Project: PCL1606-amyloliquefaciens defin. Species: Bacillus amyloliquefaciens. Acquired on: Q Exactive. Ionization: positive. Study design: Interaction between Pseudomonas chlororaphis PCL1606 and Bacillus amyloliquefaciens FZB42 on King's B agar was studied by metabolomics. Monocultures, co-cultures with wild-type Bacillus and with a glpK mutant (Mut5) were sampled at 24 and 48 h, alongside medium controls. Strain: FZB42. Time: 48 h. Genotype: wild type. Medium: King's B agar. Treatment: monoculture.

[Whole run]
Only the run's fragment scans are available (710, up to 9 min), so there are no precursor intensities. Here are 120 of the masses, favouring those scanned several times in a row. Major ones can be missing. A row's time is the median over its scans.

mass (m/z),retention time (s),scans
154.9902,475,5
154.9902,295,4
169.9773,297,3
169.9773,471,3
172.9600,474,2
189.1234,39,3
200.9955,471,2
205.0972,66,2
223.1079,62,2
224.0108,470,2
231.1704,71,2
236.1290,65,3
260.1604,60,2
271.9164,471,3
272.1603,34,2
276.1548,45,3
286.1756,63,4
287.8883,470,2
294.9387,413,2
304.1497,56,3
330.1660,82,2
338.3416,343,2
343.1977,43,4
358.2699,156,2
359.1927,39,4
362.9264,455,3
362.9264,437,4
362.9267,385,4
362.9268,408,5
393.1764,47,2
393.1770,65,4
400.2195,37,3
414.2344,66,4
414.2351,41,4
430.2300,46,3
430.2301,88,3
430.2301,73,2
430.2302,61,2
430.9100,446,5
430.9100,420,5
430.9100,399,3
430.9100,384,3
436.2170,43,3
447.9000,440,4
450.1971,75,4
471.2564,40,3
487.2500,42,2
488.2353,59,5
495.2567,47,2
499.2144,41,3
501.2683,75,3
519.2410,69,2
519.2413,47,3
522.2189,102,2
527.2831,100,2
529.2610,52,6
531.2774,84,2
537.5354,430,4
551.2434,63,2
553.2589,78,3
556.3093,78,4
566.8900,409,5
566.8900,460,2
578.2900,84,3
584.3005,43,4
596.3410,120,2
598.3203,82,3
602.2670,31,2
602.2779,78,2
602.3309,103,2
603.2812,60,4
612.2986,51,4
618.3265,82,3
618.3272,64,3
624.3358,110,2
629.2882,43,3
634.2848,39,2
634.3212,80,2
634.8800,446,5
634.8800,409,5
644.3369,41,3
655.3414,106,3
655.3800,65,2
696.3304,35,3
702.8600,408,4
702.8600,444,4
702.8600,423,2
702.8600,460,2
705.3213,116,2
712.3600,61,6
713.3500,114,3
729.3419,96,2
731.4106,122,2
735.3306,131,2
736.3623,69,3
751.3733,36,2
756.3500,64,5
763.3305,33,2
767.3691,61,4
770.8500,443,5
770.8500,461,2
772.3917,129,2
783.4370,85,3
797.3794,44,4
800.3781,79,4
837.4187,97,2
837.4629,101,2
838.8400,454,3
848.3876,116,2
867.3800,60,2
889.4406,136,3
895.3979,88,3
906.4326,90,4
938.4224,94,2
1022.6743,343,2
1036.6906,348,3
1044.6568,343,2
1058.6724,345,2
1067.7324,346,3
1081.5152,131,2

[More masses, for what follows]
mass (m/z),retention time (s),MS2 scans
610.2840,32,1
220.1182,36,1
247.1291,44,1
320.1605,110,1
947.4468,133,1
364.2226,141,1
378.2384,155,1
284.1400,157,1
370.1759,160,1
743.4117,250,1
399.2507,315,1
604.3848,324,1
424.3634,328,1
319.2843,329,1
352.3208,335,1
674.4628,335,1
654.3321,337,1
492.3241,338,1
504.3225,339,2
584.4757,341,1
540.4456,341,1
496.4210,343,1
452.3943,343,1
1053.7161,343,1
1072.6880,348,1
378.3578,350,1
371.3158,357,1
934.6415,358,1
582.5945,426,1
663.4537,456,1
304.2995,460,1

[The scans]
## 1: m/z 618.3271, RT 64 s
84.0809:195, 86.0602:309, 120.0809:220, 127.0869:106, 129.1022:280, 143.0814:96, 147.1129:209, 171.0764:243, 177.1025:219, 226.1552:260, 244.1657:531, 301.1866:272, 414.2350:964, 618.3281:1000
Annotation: Likely NCCCCC(NC(=O)C1CCCN1C(=O)CNC(=O)C1CC(O)CN1C(=O)C(Cc1ccccc1)NC(=O)CN)C(=O)O or a close isomer (C29H43N7O8, [M+H]+). (p = 0.75). Likely class: Carboxylic acids and derivatives.
Peaks: 618.3281 = C29H44N7O8+ precursor; 414.2350 = C18H32N5O6+; 301.1866 = C13H25N4O4+; 244.1657 = C11H22N3O3+; 226.1552 = C11H20N3O2+; 177.1025 = C10H13N2O+; 171.0764 = C7H11N2O3+; 147.1129 = C6H15N2O2+; 143.0814 = C6H11N2O2+; 129.1022 = C6H13N2O+; 127.0869 = C6H11N2O+; 120.0809 = C8H10N+; 86.0602 = C4H8NO+; 84.0809 = C5H10N+

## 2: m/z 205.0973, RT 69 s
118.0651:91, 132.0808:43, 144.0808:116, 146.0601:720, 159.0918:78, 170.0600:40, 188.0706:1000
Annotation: Putatively Tryptophan (C11H12N2O2, [M+H]+): NC(Cc1c[nH]c2ccccc12)C(=O)O Could also be O=C(O)CNCc1c[nH]c2ccccc12.
Peaks: 188.0706 = C11H10NO2+; 170.0600 = C11H8NO+; 159.0918 = C10H11N2+; 146.0601 = C9H8NO+; 144.0808 = C10H10N+; 132.0808 = C9H10N+; 118.0651 = C8H8N+

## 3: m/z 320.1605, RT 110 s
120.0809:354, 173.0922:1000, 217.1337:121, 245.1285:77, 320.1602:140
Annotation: Likely Phe-Pro-Gly, NC(Cc1ccccc1)C(=O)N1CCCC1C(=O)NCC(=O)O or a close isomer (C16H21N3O4, [M+H]+). (p = 0.81). Likely class: Carboxylic acids and derivatives.
Peaks: 320.1602 = C16H22N3O4+ precursor; 245.1285 = C14H17N2O2+; 217.1337 = C13H17N2O+; 173.0922 = C7H13N2O3+; 120.0809 = C8H10N+

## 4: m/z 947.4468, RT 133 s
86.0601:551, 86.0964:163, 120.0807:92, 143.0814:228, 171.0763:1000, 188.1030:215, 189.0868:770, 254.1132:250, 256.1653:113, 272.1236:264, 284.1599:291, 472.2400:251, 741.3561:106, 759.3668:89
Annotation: [M+H]+ of C42H62N10O15; a weak lead is CC(C)CC(NC(=O)CNC(=O)C1CC(O)CN1C(=O)C(NC(=O)CNC(=O)C1CC(O)CN1C(=O)C(Cc1ccccc1)NC(=O)CN)C(C)O)C(=O)N1CC(O)CC1C(=O)NCC(=O)O or something close to it. (p = 0.56). Likely class: Carboxylic acids and derivatives.
Peaks: 284.1599 = C13H22N3O4+; 272.1236 = C11H18N3O5+; 256.1653 = C12H22N3O3+; 254.1132 = C11H16N3O4+; 189.0868 = C7H13N2O4+; 188.1030 = C7H14N3O3+; 171.0763 = C7H11N2O3+; 143.0814 = C6H11N2O2+; 120.0807 = C8H10N+; 86.0964 = C5H12N+; 86.0601 = C4H8NO+

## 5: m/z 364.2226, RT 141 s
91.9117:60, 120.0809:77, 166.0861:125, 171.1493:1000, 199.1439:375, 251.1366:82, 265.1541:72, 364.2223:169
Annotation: Likely Val-Val-Phe, CC(C)C(N)C(=O)NC(C(=O)NC(Cc1ccccc1)C(=O)O)C(C)C or a close isomer (C19H29N3O4, [M+H]+). (p = 0.75). Likely class: Polypeptides.
Peaks: 364.2223 = C19H30N3O4+ precursor; 265.1541 = C14H21N2O3+; 199.1439 = C10H19N2O2+; 171.1493 = C9H19N2O+; 166.0861 = C9H12NO2+; 120.0809 = C8H10N+

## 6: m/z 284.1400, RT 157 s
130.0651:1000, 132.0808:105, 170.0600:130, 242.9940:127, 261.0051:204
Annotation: [M+H]+ of C16H17N3O2: cyclo(L-Trp-L-Pro), O=C1NC(Cc2c[nH]c3ccccc23)C(=O)N2CCCC12, or an isomer much like it. (p = 0.94).
Peaks: 170.0600 = C11H8NO+; 132.0808 = C9H10N+; 130.0651 = C9H8N+

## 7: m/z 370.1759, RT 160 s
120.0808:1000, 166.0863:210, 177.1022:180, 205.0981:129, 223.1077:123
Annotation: Likely Phe-Gly-Phe, NC(Cc1ccccc1)C(=O)NCC(=O)NC(Cc1ccccc1)C(=O)O or a close isomer (C20H23N3O4, [M+H]+). (p = 0.77).
Peaks: 223.1077 = C11H15N2O3+; 205.0981 = C11H13N2O2+; 177.1022 = C10H13N2O+; 166.0863 = C9H12NO2+; 120.0808 = C8H10N+

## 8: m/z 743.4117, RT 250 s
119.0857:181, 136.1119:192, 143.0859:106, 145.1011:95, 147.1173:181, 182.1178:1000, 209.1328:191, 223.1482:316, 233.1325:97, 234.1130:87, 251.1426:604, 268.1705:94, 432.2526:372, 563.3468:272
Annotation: [M+H]+ of C40H58N2O11; a weak lead is CC(C=CC=CC=CCNC(=O)C(CC(C)C)OC1OC(CO)C(O)C(O)C1O)=CC=CC=C(C)C(O)CC(=O)NC(C)=CC=CC=CC(C)C(=O)O or something close to it. (p = 0.52).
Peaks: 563.3468 = C34H47N2O5+; 432.2526 = C28H34NO3+; 268.1705 = C18H22NO+; 251.1426 = C18H19O+; 234.1130 = C13H16NO3+; 233.1325 = C18H17+; 223.1482 = C17H19+; 209.1328 = C16H17+; 182.1178 = C10H16NO2+; 147.1173 = C11H15+; 145.1011 = C11H13+; 143.0859 = C11H11+; 136.1119 = C9H14N+; 119.0857 = C9H11+
Structure candidates for C40H58N2O11 [M+H]+, most likely first: CC(C=CC=CC=CCNC(=O)C(CC(C)C)OC1OC(CO)C(O)C(O)C1O)=CC=CC=C(C)C(O)CC(=O)NC(C)=CC=CC=CC(C)C(=O)O: 0.35; CC(C=CC=CC=CCNC(=O)C(O)CC(C)C)=CC=CC=C(C)C(O)CC(=O)NC(C)=CC=CC=CC(C)C(=O)OC1OC(CO)C(O)C(O)C1O: 0.08; something else: 0.57

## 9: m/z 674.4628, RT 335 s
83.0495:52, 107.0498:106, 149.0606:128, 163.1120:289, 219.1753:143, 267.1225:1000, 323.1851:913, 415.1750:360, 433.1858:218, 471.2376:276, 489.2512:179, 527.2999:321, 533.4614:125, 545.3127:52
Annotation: Likely CC(C)(C)c1cc(CCC(=O)OCC(CO)(CO)COC(=O)CCc2cc(C(C)(C)C)c(O)c(C(C)(C)C)c2)cc(C(C)(C)C)c1O (C39H60O8, [M+NH4]+). (p = 0.77). Likely class: Benzene and substituted derivatives.
Peaks: 545.3127 = C31H45O8+; 533.4614 = C37H59NO+•; 433.1858 = C23H29O8+; 323.1851 = C18H27O5+; 267.1225 = C14H19O5+; 219.1753 = C15H23O+; 163.1120 = C11H15O+; 149.0606 = C9H9O2+; 107.0498 = C7H7O+ hydroxybenzyl; 83.0495 = C5H7O+
Structure candidates for C39H60O8 [M+NH4]+, most likely first: CC(C)(C)c1cc(CCC(=O)OCC(CO)(CO)COC(=O)CCc2cc(C(C)(C)C)c(O)c(C(C)(C)C)c2)cc(C(C)(C)C)c1O: 0.77; something else: 0.23

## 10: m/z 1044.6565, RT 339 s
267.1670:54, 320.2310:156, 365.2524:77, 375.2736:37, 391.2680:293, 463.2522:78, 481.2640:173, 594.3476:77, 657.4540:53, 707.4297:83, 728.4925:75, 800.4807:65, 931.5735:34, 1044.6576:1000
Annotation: Level 2: Surfactin B | C52H91N7O13 | [M+Na]+ | C1(CC(C)C)NC(=O)C(CC(C)C)NC(=O)C(CC(=O)O)NC(=O)C(C(C)C)NC(=O)C(CC(C)C)NC(=O)C(CC(C)C)NC(=O)C(CCC(=O)O)NC(=O)CC(CCCCCCCCC(C)C)OC1=O Chain, branch and double-bond positions are not determined.
Peaks: 1044.6576 = C52H91N7NaO13+ precursor; 320.2310 = C16H31N3NaO2+

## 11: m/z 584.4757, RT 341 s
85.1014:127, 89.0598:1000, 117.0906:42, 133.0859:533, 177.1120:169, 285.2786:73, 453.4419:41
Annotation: [M+NH4]+ of C30H62O9; a weak lead is CCCCCCCCCCCCCCOCCOCCOCCOCCOCCOCCOCCOCCO or something close to it. (p = 0.58). Likely class: Organooxygen compounds.
Peaks: 285.2786 = C18H37O2+; 177.1120 = C8H17O4+; 133.0859 = C6H13O3+; 117.0906 = C6H13O2+; 89.0598 = C4H9O2+; 85.1014 = C6H13+

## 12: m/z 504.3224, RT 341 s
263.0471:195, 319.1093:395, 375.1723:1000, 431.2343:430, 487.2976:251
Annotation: Tentatively CC(C)(C)c1cc2c(c(C(C)(C)C)c1)OP(=O)(O)Oc1c(cc(C(C)(C)C)cc1C(C)(C)C)C2 (C29H43O4P, [M+NH4]+). (p = 0.63).
Peaks: 487.2976 = C29H44O4P+; 431.2343 = C25H36O4P+; 375.1723 = C21H28O4P+; 319.1093 = C17H20O4P+; 263.0471 = C13H12O4P+
Structure candidates for C29H43O4P [M+NH4]+, most likely first: CC(C)(C)c1cc2c(c(C(C)(C)C)c1)OP(=O)(O)Oc1c(cc(C(C)(C)C)cc1C(C)(C)C)C2: 0.63; something else: 0.37

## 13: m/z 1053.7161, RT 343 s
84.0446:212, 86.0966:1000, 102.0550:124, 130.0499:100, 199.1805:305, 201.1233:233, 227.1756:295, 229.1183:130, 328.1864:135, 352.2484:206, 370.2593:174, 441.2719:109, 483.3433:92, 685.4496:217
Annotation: [M+NH4]+ of C53H93N7O13; a weak lead is CCCCCCCCCCCCC1CC(=O)NC(CCC(=O)O)C(=O)NC(CC(C)C)C(=O)NC(CC(C)C)C(=O)NC(C(C)C)C(=O)NC(CC(=O)O)C(=O)NC(CC(C)C)C(=O)NC(CC(C)C)C(=O)O1 or something close to it. (p = 0.52). Likely class: Peptidomimetics.
Peaks: 328.1864 = C15H26N3O5+; 229.1183 = C10H17N2O4+; 227.1756 = C12H23N2O2+; 201.1233 = C9H17N2O3+; 199.1805 = C11H23N2O+; 130.0499 = C5H8NO3+; 102.0550 = C4H8NO2+; 86.0966 = C5H12N+; 84.0446 = C4H6NO+
Structure candidates for C53H93N7O13 [M+NH4]+, most likely first: CCCCCCCCCCCCC1CC(=O)NC(CCC(=O)O)C(=O)NC(CC(C)C)C(=O)NC(CC(C)C)C(=O)NC(C(C)C)C(=O)NC(CC(=O)O)C(=O)NC(CC(C)C)C(=O)NC(CC(C)C)C(=O)O1: 0.06; Surfactin C, CC(C)CCCCCCCCCC1CC(O)=NC(CCC(=O)O)C(O)=NC(CC(C)C)C(O)=NC(CC(C)C)C(O)=NC(C(C)C)C(O)=NC(CC(=O)O)C(O)=NC(CC(C)C)C(O)=NC(CC(C)C)C(=O)O1: 0.06; something else: 0.88

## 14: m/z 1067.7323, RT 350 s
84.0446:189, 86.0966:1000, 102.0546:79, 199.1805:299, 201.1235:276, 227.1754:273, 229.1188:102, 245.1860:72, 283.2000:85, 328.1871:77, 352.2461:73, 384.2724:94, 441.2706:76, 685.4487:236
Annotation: [M+NH4]+ of C54H95N7O13: Surfactin D, CC(C)CCCCCCCCCCC1CC(=O)NC(CCC(=O)O)C(=O)NC(CC(C)C)C(=O)NC(CC(C)C)C(=O)NC(C(C)C)C(=O)NC(CC(=O)O)C(=O)NC(CC(C)C)C(=O)NC(CC(C)C)C(=O)O1, or an isomer much like it. (p = 0.94). Likely class: Peptidomimetics.
Peaks: 384.2724 = C17H34N7O3+; 352.2461 = C16H30N7O2+; 283.2000 = C11H23N8O+; 245.1860 = C12H25N2O3+; 227.1754 = C12H23N2O2+; 201.1235 = C9H17N2O3+; 199.1805 = C11H23N2O+; 102.0546 = C4H8NO2+; 86.0966 = C5H12N+; 84.0446 = C4H6NO+
Structure candidates for C54H95N7O13 [M+NH4]+, most likely first: Surfactin D, CC(C)CCCCCCCCCCC1CC(=O)NC(CCC(=O)O)C(=O)NC(CC(C)C)C(=O)NC(CC(C)C)C(=O)NC(C(C)C)C(=O)NC(CC(=O)O)C(=O)NC(CC(C)C)C(=O)NC(CC(C)C)C(=O)O1: 0.14; CCCCCCCCCCCCCC1CC(=O)NC(CCC(=O)O)C(=O)NC(CC(C)C)C(=O)NC(CC(C)C)C(=O)NC(C(C)C)C(=O)NC(CC(=O)O)C(=O)NC(CC(C)C)C(=O)NC(CC(C)C)C(=O)O1 (in silico): 0.04; something else: 0.82

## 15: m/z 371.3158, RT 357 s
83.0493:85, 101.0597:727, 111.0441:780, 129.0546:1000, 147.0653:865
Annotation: Level 3: C22H42O4 | [M+H]+ | Di(2-ethylhexyl) adipate or isomer | CCCCC(CC)COC(=O)CCCCC(=O)OCC(CC)CCCC.
Peaks: 147.0653 = C6H11O4+; 129.0546 = C6H9O3+; 111.0441 = C6H7O2+; 101.0597 = C5H9O2+; 83.0493 = C5H7O+

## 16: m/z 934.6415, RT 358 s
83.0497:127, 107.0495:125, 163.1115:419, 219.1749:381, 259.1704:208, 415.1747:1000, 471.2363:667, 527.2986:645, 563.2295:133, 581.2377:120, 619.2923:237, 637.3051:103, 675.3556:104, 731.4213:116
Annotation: Likely CC(C)(C)c1cc(CCC(=O)OCC(CO)(COC(=O)CCc2cc(C(C)(C)C)c(O)c(C(C)(C)C)c2)COC(=O)CCc2cc(C(C)(C)C)c(O)c(C(C)(C)C)c2)cc(C(C)(C)C)c1O (C56H84O10, [M+NH4]+). (p = 0.73).
Peaks: 581.2377 = C32H37O10+; 527.2986 = C31H43O7+; 471.2363 = C27H35O7+; 415.1747 = C23H27O7+; 259.1704 = C17H23O2+; 219.1749 = C15H23O+; 163.1115 = C11H15O+; 107.0495 = C7H7O+ hydroxybenzyl; 83.0497 = C5H7O+
Structure candidates for C56H84O10 [M+NH4]+, most likely first: CC(C)(C)c1cc(CCC(=O)OCC(CO)(COC(=O)CCc2cc(C(C)(C)C)c(O)c(C(C)(C)C)c2)COC(=O)CCc2cc(C(C)(C)C)c(O)c(C(C)(C)C)c2)cc(C(C)(C)C)c1O: 0.73; something else: 0.27

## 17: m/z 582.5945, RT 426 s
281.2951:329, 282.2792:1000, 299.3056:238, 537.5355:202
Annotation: [M+NH4]+ of C36H72N2O2; a weak lead is N-[2-(hexadecanoylamino)ethyl]octadecanamide, CCCCCCCCCCCCCCCCCC(=O)NCCNC(=O)CCCCCCCCCCCCCCC or something close to it. (p = 0.65).
Peaks: 537.5355 = C34H69N2O2+; 299.3056 = C18H39N2O+; 282.2792 = C18H36NO+; 281.2951 = C18H37N2+

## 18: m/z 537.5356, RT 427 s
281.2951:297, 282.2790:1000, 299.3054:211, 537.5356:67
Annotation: Likely N-[2-(hexadecanoylamino)ethyl]hexadecanamide, CCCCCCCCCCCCCCCC(=O)NCCNC(=O)CCCCCCCCCCCCCCC or a close isomer (C34H68N2O2, [M+H]+). (p = 0.73). Likely class: Fatty Acyls.
Peaks: 537.5356 = C34H69N2O2+ precursor; 299.3054 = C18H39N2O+; 282.2790 = C18H36NO+; 281.2951 = C18H37N2+

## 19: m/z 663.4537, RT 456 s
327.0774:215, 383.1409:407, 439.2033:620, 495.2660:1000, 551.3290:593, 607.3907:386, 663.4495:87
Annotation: Level 2: Tris(2,4-di-tert-butylphenyl)phosphate | C42H63O4P | [M+H]+ | CC(C)(C)c1ccc(OP(=O)(Oc2ccc(C(C)(C)C)cc2C(C)(C)C)Oc2ccc(C(C)(C)C)cc2C(C)(C)C)c(C(C)(C)C)c1. Class: Organic phosphoric acids and derivatives.
Peaks: 663.4495 = C42H64O4P+ precursor; 607.3907 = C38H56O4P+; 551.3290 = C34H48O4P+; 495.2660 = C30H40O4P+; 439.2033 = C26H32O4P+; 383.1409 = C22H24O4P+

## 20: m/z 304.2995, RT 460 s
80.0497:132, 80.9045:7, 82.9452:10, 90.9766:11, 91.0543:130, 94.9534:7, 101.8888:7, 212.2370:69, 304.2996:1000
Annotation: [M]+ of C21H38N; a weak lead is Benzododecinium, CCCCCCCCCCCC[N+](C)(C)Cc1ccccc1 or something close to it. (p = 0.68).
Peaks: 304.2996 = C21H38N+ precursor; 212.2370 = C14H30N+; 91.0543 = C7H7+; 80.0497 = C5H6N+

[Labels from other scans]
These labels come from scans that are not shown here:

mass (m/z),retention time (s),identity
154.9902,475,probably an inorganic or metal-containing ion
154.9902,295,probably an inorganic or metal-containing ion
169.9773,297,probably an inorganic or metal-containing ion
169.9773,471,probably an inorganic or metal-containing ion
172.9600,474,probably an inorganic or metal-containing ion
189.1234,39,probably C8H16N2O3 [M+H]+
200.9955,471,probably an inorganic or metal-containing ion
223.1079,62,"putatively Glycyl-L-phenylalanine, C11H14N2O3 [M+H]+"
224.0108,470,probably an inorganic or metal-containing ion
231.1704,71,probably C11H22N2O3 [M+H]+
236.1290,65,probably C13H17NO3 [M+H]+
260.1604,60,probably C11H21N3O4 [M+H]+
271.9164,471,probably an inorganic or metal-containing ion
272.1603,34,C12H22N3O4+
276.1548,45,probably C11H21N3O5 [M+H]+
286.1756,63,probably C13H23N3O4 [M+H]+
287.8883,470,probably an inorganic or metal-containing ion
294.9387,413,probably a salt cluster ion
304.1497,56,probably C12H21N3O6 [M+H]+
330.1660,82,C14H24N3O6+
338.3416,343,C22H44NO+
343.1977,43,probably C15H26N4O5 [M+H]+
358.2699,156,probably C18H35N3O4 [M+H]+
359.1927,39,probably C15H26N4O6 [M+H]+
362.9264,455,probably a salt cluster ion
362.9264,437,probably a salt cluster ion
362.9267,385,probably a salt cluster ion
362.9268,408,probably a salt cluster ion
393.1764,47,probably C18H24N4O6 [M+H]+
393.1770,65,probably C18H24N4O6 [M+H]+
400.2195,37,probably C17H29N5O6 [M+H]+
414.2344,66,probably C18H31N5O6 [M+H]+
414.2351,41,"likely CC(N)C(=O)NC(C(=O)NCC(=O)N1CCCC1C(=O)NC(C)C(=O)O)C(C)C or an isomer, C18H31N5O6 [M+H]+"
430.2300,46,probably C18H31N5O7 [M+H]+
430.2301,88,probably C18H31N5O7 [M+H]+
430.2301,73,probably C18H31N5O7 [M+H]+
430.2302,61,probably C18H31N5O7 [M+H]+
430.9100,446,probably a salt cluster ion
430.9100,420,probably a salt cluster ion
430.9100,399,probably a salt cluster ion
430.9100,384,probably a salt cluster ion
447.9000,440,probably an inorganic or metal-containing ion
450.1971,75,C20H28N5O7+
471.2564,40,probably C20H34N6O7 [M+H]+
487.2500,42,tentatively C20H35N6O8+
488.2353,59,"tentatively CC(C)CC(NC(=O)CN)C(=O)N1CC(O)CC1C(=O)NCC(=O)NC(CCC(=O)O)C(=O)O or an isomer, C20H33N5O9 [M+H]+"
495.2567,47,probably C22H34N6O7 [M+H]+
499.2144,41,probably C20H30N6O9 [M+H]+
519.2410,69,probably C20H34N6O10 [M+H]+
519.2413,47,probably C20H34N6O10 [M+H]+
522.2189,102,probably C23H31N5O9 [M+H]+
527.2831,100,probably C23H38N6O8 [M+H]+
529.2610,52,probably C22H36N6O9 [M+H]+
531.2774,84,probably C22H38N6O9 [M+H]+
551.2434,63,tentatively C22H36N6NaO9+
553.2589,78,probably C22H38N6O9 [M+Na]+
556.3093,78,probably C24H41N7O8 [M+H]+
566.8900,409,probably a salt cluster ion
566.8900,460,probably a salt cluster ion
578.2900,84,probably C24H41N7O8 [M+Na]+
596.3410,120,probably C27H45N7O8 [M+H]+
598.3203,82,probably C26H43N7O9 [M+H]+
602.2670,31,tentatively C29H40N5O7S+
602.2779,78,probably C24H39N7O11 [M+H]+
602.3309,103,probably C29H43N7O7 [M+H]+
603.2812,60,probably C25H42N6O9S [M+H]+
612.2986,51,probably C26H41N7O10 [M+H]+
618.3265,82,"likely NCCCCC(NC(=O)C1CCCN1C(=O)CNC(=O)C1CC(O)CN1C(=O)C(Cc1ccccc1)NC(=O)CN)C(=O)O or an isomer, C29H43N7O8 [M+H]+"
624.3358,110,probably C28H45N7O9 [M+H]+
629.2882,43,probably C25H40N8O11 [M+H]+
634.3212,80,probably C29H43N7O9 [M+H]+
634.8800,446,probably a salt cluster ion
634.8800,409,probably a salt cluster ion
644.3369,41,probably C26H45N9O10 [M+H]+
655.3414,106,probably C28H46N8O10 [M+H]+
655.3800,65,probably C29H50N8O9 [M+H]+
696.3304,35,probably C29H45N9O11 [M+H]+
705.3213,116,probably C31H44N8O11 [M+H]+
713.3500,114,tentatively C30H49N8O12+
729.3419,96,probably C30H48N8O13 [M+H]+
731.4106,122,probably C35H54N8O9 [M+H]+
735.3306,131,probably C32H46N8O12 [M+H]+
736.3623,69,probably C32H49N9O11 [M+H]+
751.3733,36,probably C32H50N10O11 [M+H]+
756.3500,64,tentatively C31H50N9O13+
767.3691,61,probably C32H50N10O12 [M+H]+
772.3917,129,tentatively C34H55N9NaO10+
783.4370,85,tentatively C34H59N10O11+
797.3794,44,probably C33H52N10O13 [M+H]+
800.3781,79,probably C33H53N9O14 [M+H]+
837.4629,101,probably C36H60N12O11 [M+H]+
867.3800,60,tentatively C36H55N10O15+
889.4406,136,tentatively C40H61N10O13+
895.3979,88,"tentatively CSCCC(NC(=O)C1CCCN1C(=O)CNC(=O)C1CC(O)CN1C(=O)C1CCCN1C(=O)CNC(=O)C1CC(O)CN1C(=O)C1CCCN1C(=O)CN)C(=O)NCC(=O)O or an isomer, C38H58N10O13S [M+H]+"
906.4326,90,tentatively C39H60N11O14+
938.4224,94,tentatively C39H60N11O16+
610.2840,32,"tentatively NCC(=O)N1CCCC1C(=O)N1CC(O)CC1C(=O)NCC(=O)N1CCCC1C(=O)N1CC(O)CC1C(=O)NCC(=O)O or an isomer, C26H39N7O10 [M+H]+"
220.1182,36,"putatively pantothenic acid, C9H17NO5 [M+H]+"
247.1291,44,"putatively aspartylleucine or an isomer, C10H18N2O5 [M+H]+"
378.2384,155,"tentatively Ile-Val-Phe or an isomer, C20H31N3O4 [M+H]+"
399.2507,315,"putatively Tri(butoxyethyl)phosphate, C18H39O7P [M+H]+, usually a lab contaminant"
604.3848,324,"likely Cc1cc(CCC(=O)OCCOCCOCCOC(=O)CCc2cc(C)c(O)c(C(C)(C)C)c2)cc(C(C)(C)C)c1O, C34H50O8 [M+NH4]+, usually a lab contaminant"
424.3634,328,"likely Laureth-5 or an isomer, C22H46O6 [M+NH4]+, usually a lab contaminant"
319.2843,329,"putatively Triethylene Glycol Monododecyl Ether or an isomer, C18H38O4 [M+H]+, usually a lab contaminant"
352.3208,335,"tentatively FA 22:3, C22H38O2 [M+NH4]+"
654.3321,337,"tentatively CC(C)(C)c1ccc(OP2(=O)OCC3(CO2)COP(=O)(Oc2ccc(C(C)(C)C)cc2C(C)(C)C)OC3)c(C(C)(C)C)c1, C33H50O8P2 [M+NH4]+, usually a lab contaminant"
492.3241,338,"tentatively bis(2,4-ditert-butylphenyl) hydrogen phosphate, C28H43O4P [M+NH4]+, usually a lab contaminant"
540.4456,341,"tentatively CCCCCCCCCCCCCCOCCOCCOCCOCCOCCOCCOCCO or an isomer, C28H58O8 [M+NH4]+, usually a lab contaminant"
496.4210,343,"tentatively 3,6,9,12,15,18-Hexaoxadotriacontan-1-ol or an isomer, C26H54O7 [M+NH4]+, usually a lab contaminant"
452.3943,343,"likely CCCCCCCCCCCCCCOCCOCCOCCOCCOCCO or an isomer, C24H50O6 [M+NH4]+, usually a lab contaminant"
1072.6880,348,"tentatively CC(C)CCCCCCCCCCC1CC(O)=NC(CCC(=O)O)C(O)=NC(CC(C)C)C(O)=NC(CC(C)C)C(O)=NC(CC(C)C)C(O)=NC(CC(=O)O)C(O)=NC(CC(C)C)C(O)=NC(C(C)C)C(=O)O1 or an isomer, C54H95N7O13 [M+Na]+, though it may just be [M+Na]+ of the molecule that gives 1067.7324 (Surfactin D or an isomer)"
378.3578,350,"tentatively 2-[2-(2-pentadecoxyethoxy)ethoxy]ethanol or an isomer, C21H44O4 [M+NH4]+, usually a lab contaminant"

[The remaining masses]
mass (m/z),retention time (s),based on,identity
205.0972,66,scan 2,"putatively Tryptophan or an isomer, C11H12N2O2 [M+H]+"
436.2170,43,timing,probably [M+Na]+ of the molecule that gives 414.2351 (C18H31N5O6)
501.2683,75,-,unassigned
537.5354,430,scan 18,"likely N-[2-(hexadecanoylamino)ethyl]hexadecanamide or an isomer, C34H68N2O2 [M+H]+, usually a lab contaminant"
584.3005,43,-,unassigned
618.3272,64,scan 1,"likely NCCCCC(NC(=O)C1CCCN1C(=O)CNC(=O)C1CC(O)CN1C(=O)C(Cc1ccccc1)NC(=O)CN)C(=O)O or an isomer, C29H43N7O8 [M+H]+"
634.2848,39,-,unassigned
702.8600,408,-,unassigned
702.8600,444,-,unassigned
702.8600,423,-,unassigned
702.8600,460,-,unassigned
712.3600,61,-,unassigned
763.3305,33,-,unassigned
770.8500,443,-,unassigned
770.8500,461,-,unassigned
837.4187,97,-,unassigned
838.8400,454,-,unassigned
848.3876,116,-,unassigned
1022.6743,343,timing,probably [M+H]+ of the molecule that gives 1044.6568 (putatively Surfactin B or an isomer)
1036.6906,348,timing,probably [M+H]+ of the molecule that gives 1053.7161 (C53H93N7O13)
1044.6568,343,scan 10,"putatively Surfactin B or an isomer, C52H91N7O13 [M+Na]+"
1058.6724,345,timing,probably [M+Na]+ of the molecule that gives 1053.7161 (C53H93N7O13)
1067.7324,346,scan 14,"Surfactin D or an isomer, C54H95N7O13 [M+NH4]+"
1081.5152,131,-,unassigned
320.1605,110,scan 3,"likely Phe-Pro-Gly or an isomer, C16H21N3O4 [M+H]+"
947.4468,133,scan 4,"tentatively CC(C)CC(NC(=O)CNC(=O)C1CC(O)CN1C(=O)C(NC(=O)CNC(=O)C1CC(O)CN1C(=O)C(Cc1ccccc1)NC(=O)CN)C(C)O)C(=O)N1CC(O)CC1C(=O)NCC(=O)O or an isomer, C42H62N10O15 [M+H]+"
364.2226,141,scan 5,"likely Val-Val-Phe or an isomer, C19H29N3O4 [M+H]+"
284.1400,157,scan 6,"cyclo(L-Trp-L-Pro) or an isomer, C16H17N3O2 [M+H]+"
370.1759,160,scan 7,"likely Phe-Gly-Phe or an isomer, C20H23N3O4 [M+H]+"
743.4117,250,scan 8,"tentatively CC(C=CC=CC=CCNC(=O)C(CC(C)C)OC1OC(CO)C(O)C(O)C1O)=CC=CC=C(C)C(O)CC(=O)NC(C)=CC=CC=CC(C)C(=O)O or an isomer, C40H58N2O11 [M+H]+"
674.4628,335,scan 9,"likely CC(C)(C)c1cc(CCC(=O)OCC(CO)(CO)COC(=O)CCc2cc(C(C)(C)C)c(O)c(C(C)(C)C)c2)cc(C(C)(C)C)c1O, C39H60O8 [M+NH4]+, usually a lab contaminant"
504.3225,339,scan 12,"tentatively CC(C)(C)c1cc2c(c(C(C)(C)C)c1)OP(=O)(O)Oc1c(cc(C(C)(C)C)cc1C(C)(C)C)C2, C29H43O4P [M+NH4]+, usually a lab contaminant"
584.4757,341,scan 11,"tentatively CCCCCCCCCCCCCCOCCOCCOCCOCCOCCOCCOCCOCCO or an isomer, C30H62O9 [M+NH4]+, usually a lab contaminant"
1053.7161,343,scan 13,"tentatively CCCCCCCCCCCCC1CC(=O)NC(CCC(=O)O)C(=O)NC(CC(C)C)C(=O)NC(CC(C)C)C(=O)NC(C(C)C)C(=O)NC(CC(=O)O)C(=O)NC(CC(C)C)C(=O)NC(CC(C)C)C(=O)O1 or an isomer, C53H93N7O13 [M+NH4]+"
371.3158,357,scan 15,"tentatively Di(2-ethylhexyl) adipate or an isomer, C22H42O4 [M+H]+, usually a lab contaminant"
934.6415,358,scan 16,"likely CC(C)(C)c1cc(CCC(=O)OCC(CO)(COC(=O)CCc2cc(C(C)(C)C)c(O)c(C(C)(C)C)c2)COC(=O)CCc2cc(C(C)(C)C)c(O)c(C(C)(C)C)c2)cc(C(C)(C)C)c1O, C56H84O10 [M+NH4]+, usually a lab contaminant"
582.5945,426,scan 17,"tentatively N-[2-(hexadecanoylamino)ethyl]octadecanamide or an isomer, C36H72N2O2 [M+NH4]+, usually a lab contaminant"
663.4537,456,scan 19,"putatively Tris(2,4-di-tert-butylphenyl)phosphate, C42H63O4P [M+H]+, usually a lab contaminant"
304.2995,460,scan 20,"tentatively Benzododecinium or an isomer, C21H38N [M]+, usually a lab contaminant"

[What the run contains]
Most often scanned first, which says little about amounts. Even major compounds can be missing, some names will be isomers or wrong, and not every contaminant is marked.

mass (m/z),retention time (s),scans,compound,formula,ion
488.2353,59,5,tentatively CC(C)CC(NC(=O)CN)C(=O)N1CC(O)CC1C(=O)NCC(=O)NC(CCC(=O)O)C(=O)O or an isomer,C20H33N5O9,[M+H]+
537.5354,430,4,"likely N-[2-(hexadecanoylamino)ethyl]hexadecanamide or an isomer, usually a lab contaminant",C34H68N2O2,[M+H]+
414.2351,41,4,likely CC(N)C(=O)NC(C(=O)NCC(=O)N1CCCC1C(=O)NC(C)C(=O)O)C(C)C or an isomer,C18H31N5O6,[M+H]+
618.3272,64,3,likely NCCCCC(NC(=O)C1CCCN1C(=O)CNC(=O)C1CC(O)CN1C(=O)C(Cc1ccccc1)NC(=O)CN)C(=O)O or an isomer,C29H43N7O8,[M+H]+
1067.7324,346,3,Surfactin D or an isomer,C54H95N7O13,[M+NH4]+
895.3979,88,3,tentatively CSCCC(NC(=O)C1CCCN1C(=O)CNC(=O)C1CC(O)CN1C(=O)C1CCCN1C(=O)CNC(=O)C1CC(O)CN1C(=O)C1CCCN1C(=O)CN)C(=O)NCC(=O)O or an isomer,C38H58N10O13S,[M+H]+
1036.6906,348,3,tentatively CCCCCCCCCCCCC1CC(=O)NC(CCC(=O)O)C(=O)NC(CC(C)C)C(=O)NC(CC(C)C)C(=O)NC(C(C)C)C(=O)NC(CC(=O)O)C(=O)NC(CC(C)C)C(=O)NC(CC(C)C)C(=O)O1 or an isomer,C53H93N7O13,probably [M+H]+
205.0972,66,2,putatively Tryptophan or an isomer,C11H12N2O2,[M+H]+
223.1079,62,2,putatively Glycyl-L-phenylalanine,C11H14N2O3,[M+H]+
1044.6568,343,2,putatively Surfactin B or an isomer,C52H91N7O13,[M+Na]+
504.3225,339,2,"tentatively CC(C)(C)c1cc2c(c(C(C)(C)C)c1)OP(=O)(O)Oc1c(cc(C(C)(C)C)cc1C(C)(C)C)C2, usually a lab contaminant",C29H43O4P,[M+NH4]+
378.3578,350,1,"tentatively 2-[2-(2-pentadecoxyethoxy)ethoxy]ethanol or an isomer, usually a lab contaminant",C21H44O4,[M+NH4]+
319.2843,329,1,"putatively Triethylene Glycol Monododecyl Ether or an isomer, usually a lab contaminant",C18H38O4,[M+H]+
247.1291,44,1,putatively aspartylleucine or an isomer,C10H18N2O5,[M+H]+
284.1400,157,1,cyclo(L-Trp-L-Pro) or an isomer,C16H17N3O2,[M+H]+
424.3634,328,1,"likely Laureth-5 or an isomer, usually a lab contaminant",C22H46O6,[M+NH4]+
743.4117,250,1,tentatively CC(C=CC=CC=CCNC(=O)C(CC(C)C)OC1OC(CO)C(O)C(O)C1O)=CC=CC=C(C)C(O)CC(=O)NC(C)=CC=CC=CC(C)C(=O)O or an isomer,C40H58N2O11,[M+H]+
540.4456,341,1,"tentatively CCCCCCCCCCCCCCOCCOCCOCCOCCOCCOCCOCCO or an isomer, usually a lab contaminant",C28H58O8,[M+NH4]+
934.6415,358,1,"likely CC(C)(C)c1cc(CCC(=O)OCC(CO)(COC(=O)CCc2cc(C(C)(C)C)c(O)c(C(C)(C)C)c2)COC(=O)CCc2cc(C(C)(C)C)c(O)c(C(C)(C)C)c2)cc(C(C)(C)C)c1O, usually a lab contaminant",C56H84O10,[M+NH4]+
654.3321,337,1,"tentatively CC(C)(C)c1ccc(OP2(=O)OCC3(CO2)COP(=O)(Oc2ccc(C(C)(C)C)cc2C(C)(C)C)OC3)c(C(C)(C)C)c1, usually a lab contaminant",C33H50O8P2,[M+NH4]+
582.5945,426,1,"tentatively N-[2-(hexadecanoylamino)ethyl]octadecanamide or an isomer, usually a lab contaminant",C36H72N2O2,[M+NH4]+
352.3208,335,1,tentatively FA 22:3,C22H38O2,[M+NH4]+
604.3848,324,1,"likely Cc1cc(CCC(=O)OCCOCCOCCOC(=O)CCc2cc(C)c(O)c(C(C)(C)C)c2)cc(C(C)(C)C)c1O, usually a lab contaminant",C34H50O8,[M+NH4]+
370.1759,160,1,likely Phe-Gly-Phe or an isomer,C20H23N3O4,[M+H]+
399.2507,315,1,"putatively Tri(butoxyethyl)phosphate, usually a lab contaminant",C18H39O7P,[M+H]+
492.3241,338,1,"tentatively bis(2,4-ditert-butylphenyl) hydrogen phosphate, usually a lab contaminant",C28H43O4P,[M+NH4]+
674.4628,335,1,"likely CC(C)(C)c1cc(CCC(=O)OCC(CO)(CO)COC(=O)CCc2cc(C(C)(C)C)c(O)c(C(C)(C)C)c2)cc(C(C)(C)C)c1O, usually a lab contaminant",C39H60O8,[M+NH4]+
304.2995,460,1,"tentatively Benzododecinium or an isomer, usually a lab contaminant",C21H38N,[M]+
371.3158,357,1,"tentatively Di(2-ethylhexyl) adipate or an isomer, usually a lab contaminant",C22H42O4,[M+H]+
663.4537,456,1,"putatively Tris(2,4-di-tert-butylphenyl)phosphate, usually a lab contaminant",C42H63O4P,[M+H]+
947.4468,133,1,tentatively CC(C)CC(NC(=O)CNC(=O)C1CC(O)CN1C(=O)C(NC(=O)CNC(=O)C1CC(O)CN1C(=O)C(Cc1ccccc1)NC(=O)CN)C(C)O)C(=O)N1CC(O)CC1C(=O)NCC(=O)O or an isomer,C42H62N10O15,[M+H]+
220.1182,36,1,putatively pantothenic acid,C9H17NO5,[M+H]+
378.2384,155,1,tentatively Ile-Val-Phe or an isomer,C20H31N3O4,[M+H]+
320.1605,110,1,likely Phe-Pro-Gly or an isomer,C16H21N3O4,[M+H]+
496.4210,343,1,"tentatively 3,6,9,12,15,18-Hexaoxadotriacontan-1-ol or an isomer, usually a lab contaminant",C26H54O7,[M+NH4]+
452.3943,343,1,"likely CCCCCCCCCCCCCCOCCOCCOCCOCCOCCO or an isomer, usually a lab contaminant",C24H50O6,[M+NH4]+
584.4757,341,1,"tentatively CCCCCCCCCCCCCCOCCOCCOCCOCCOCCOCCOCCOCCO or an isomer, usually a lab contaminant",C30H62O9,[M+NH4]+
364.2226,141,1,likely Val-Val-Phe or an isomer,C19H29N3O4,[M+H]+
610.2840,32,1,tentatively NCC(=O)N1CCCC1C(=O)N1CC(O)CC1C(=O)NCC(=O)N1CCCC1C(=O)N1CC(O)CC1C(=O)NCC(=O)O or an isomer,C26H39N7O10,[M+H]+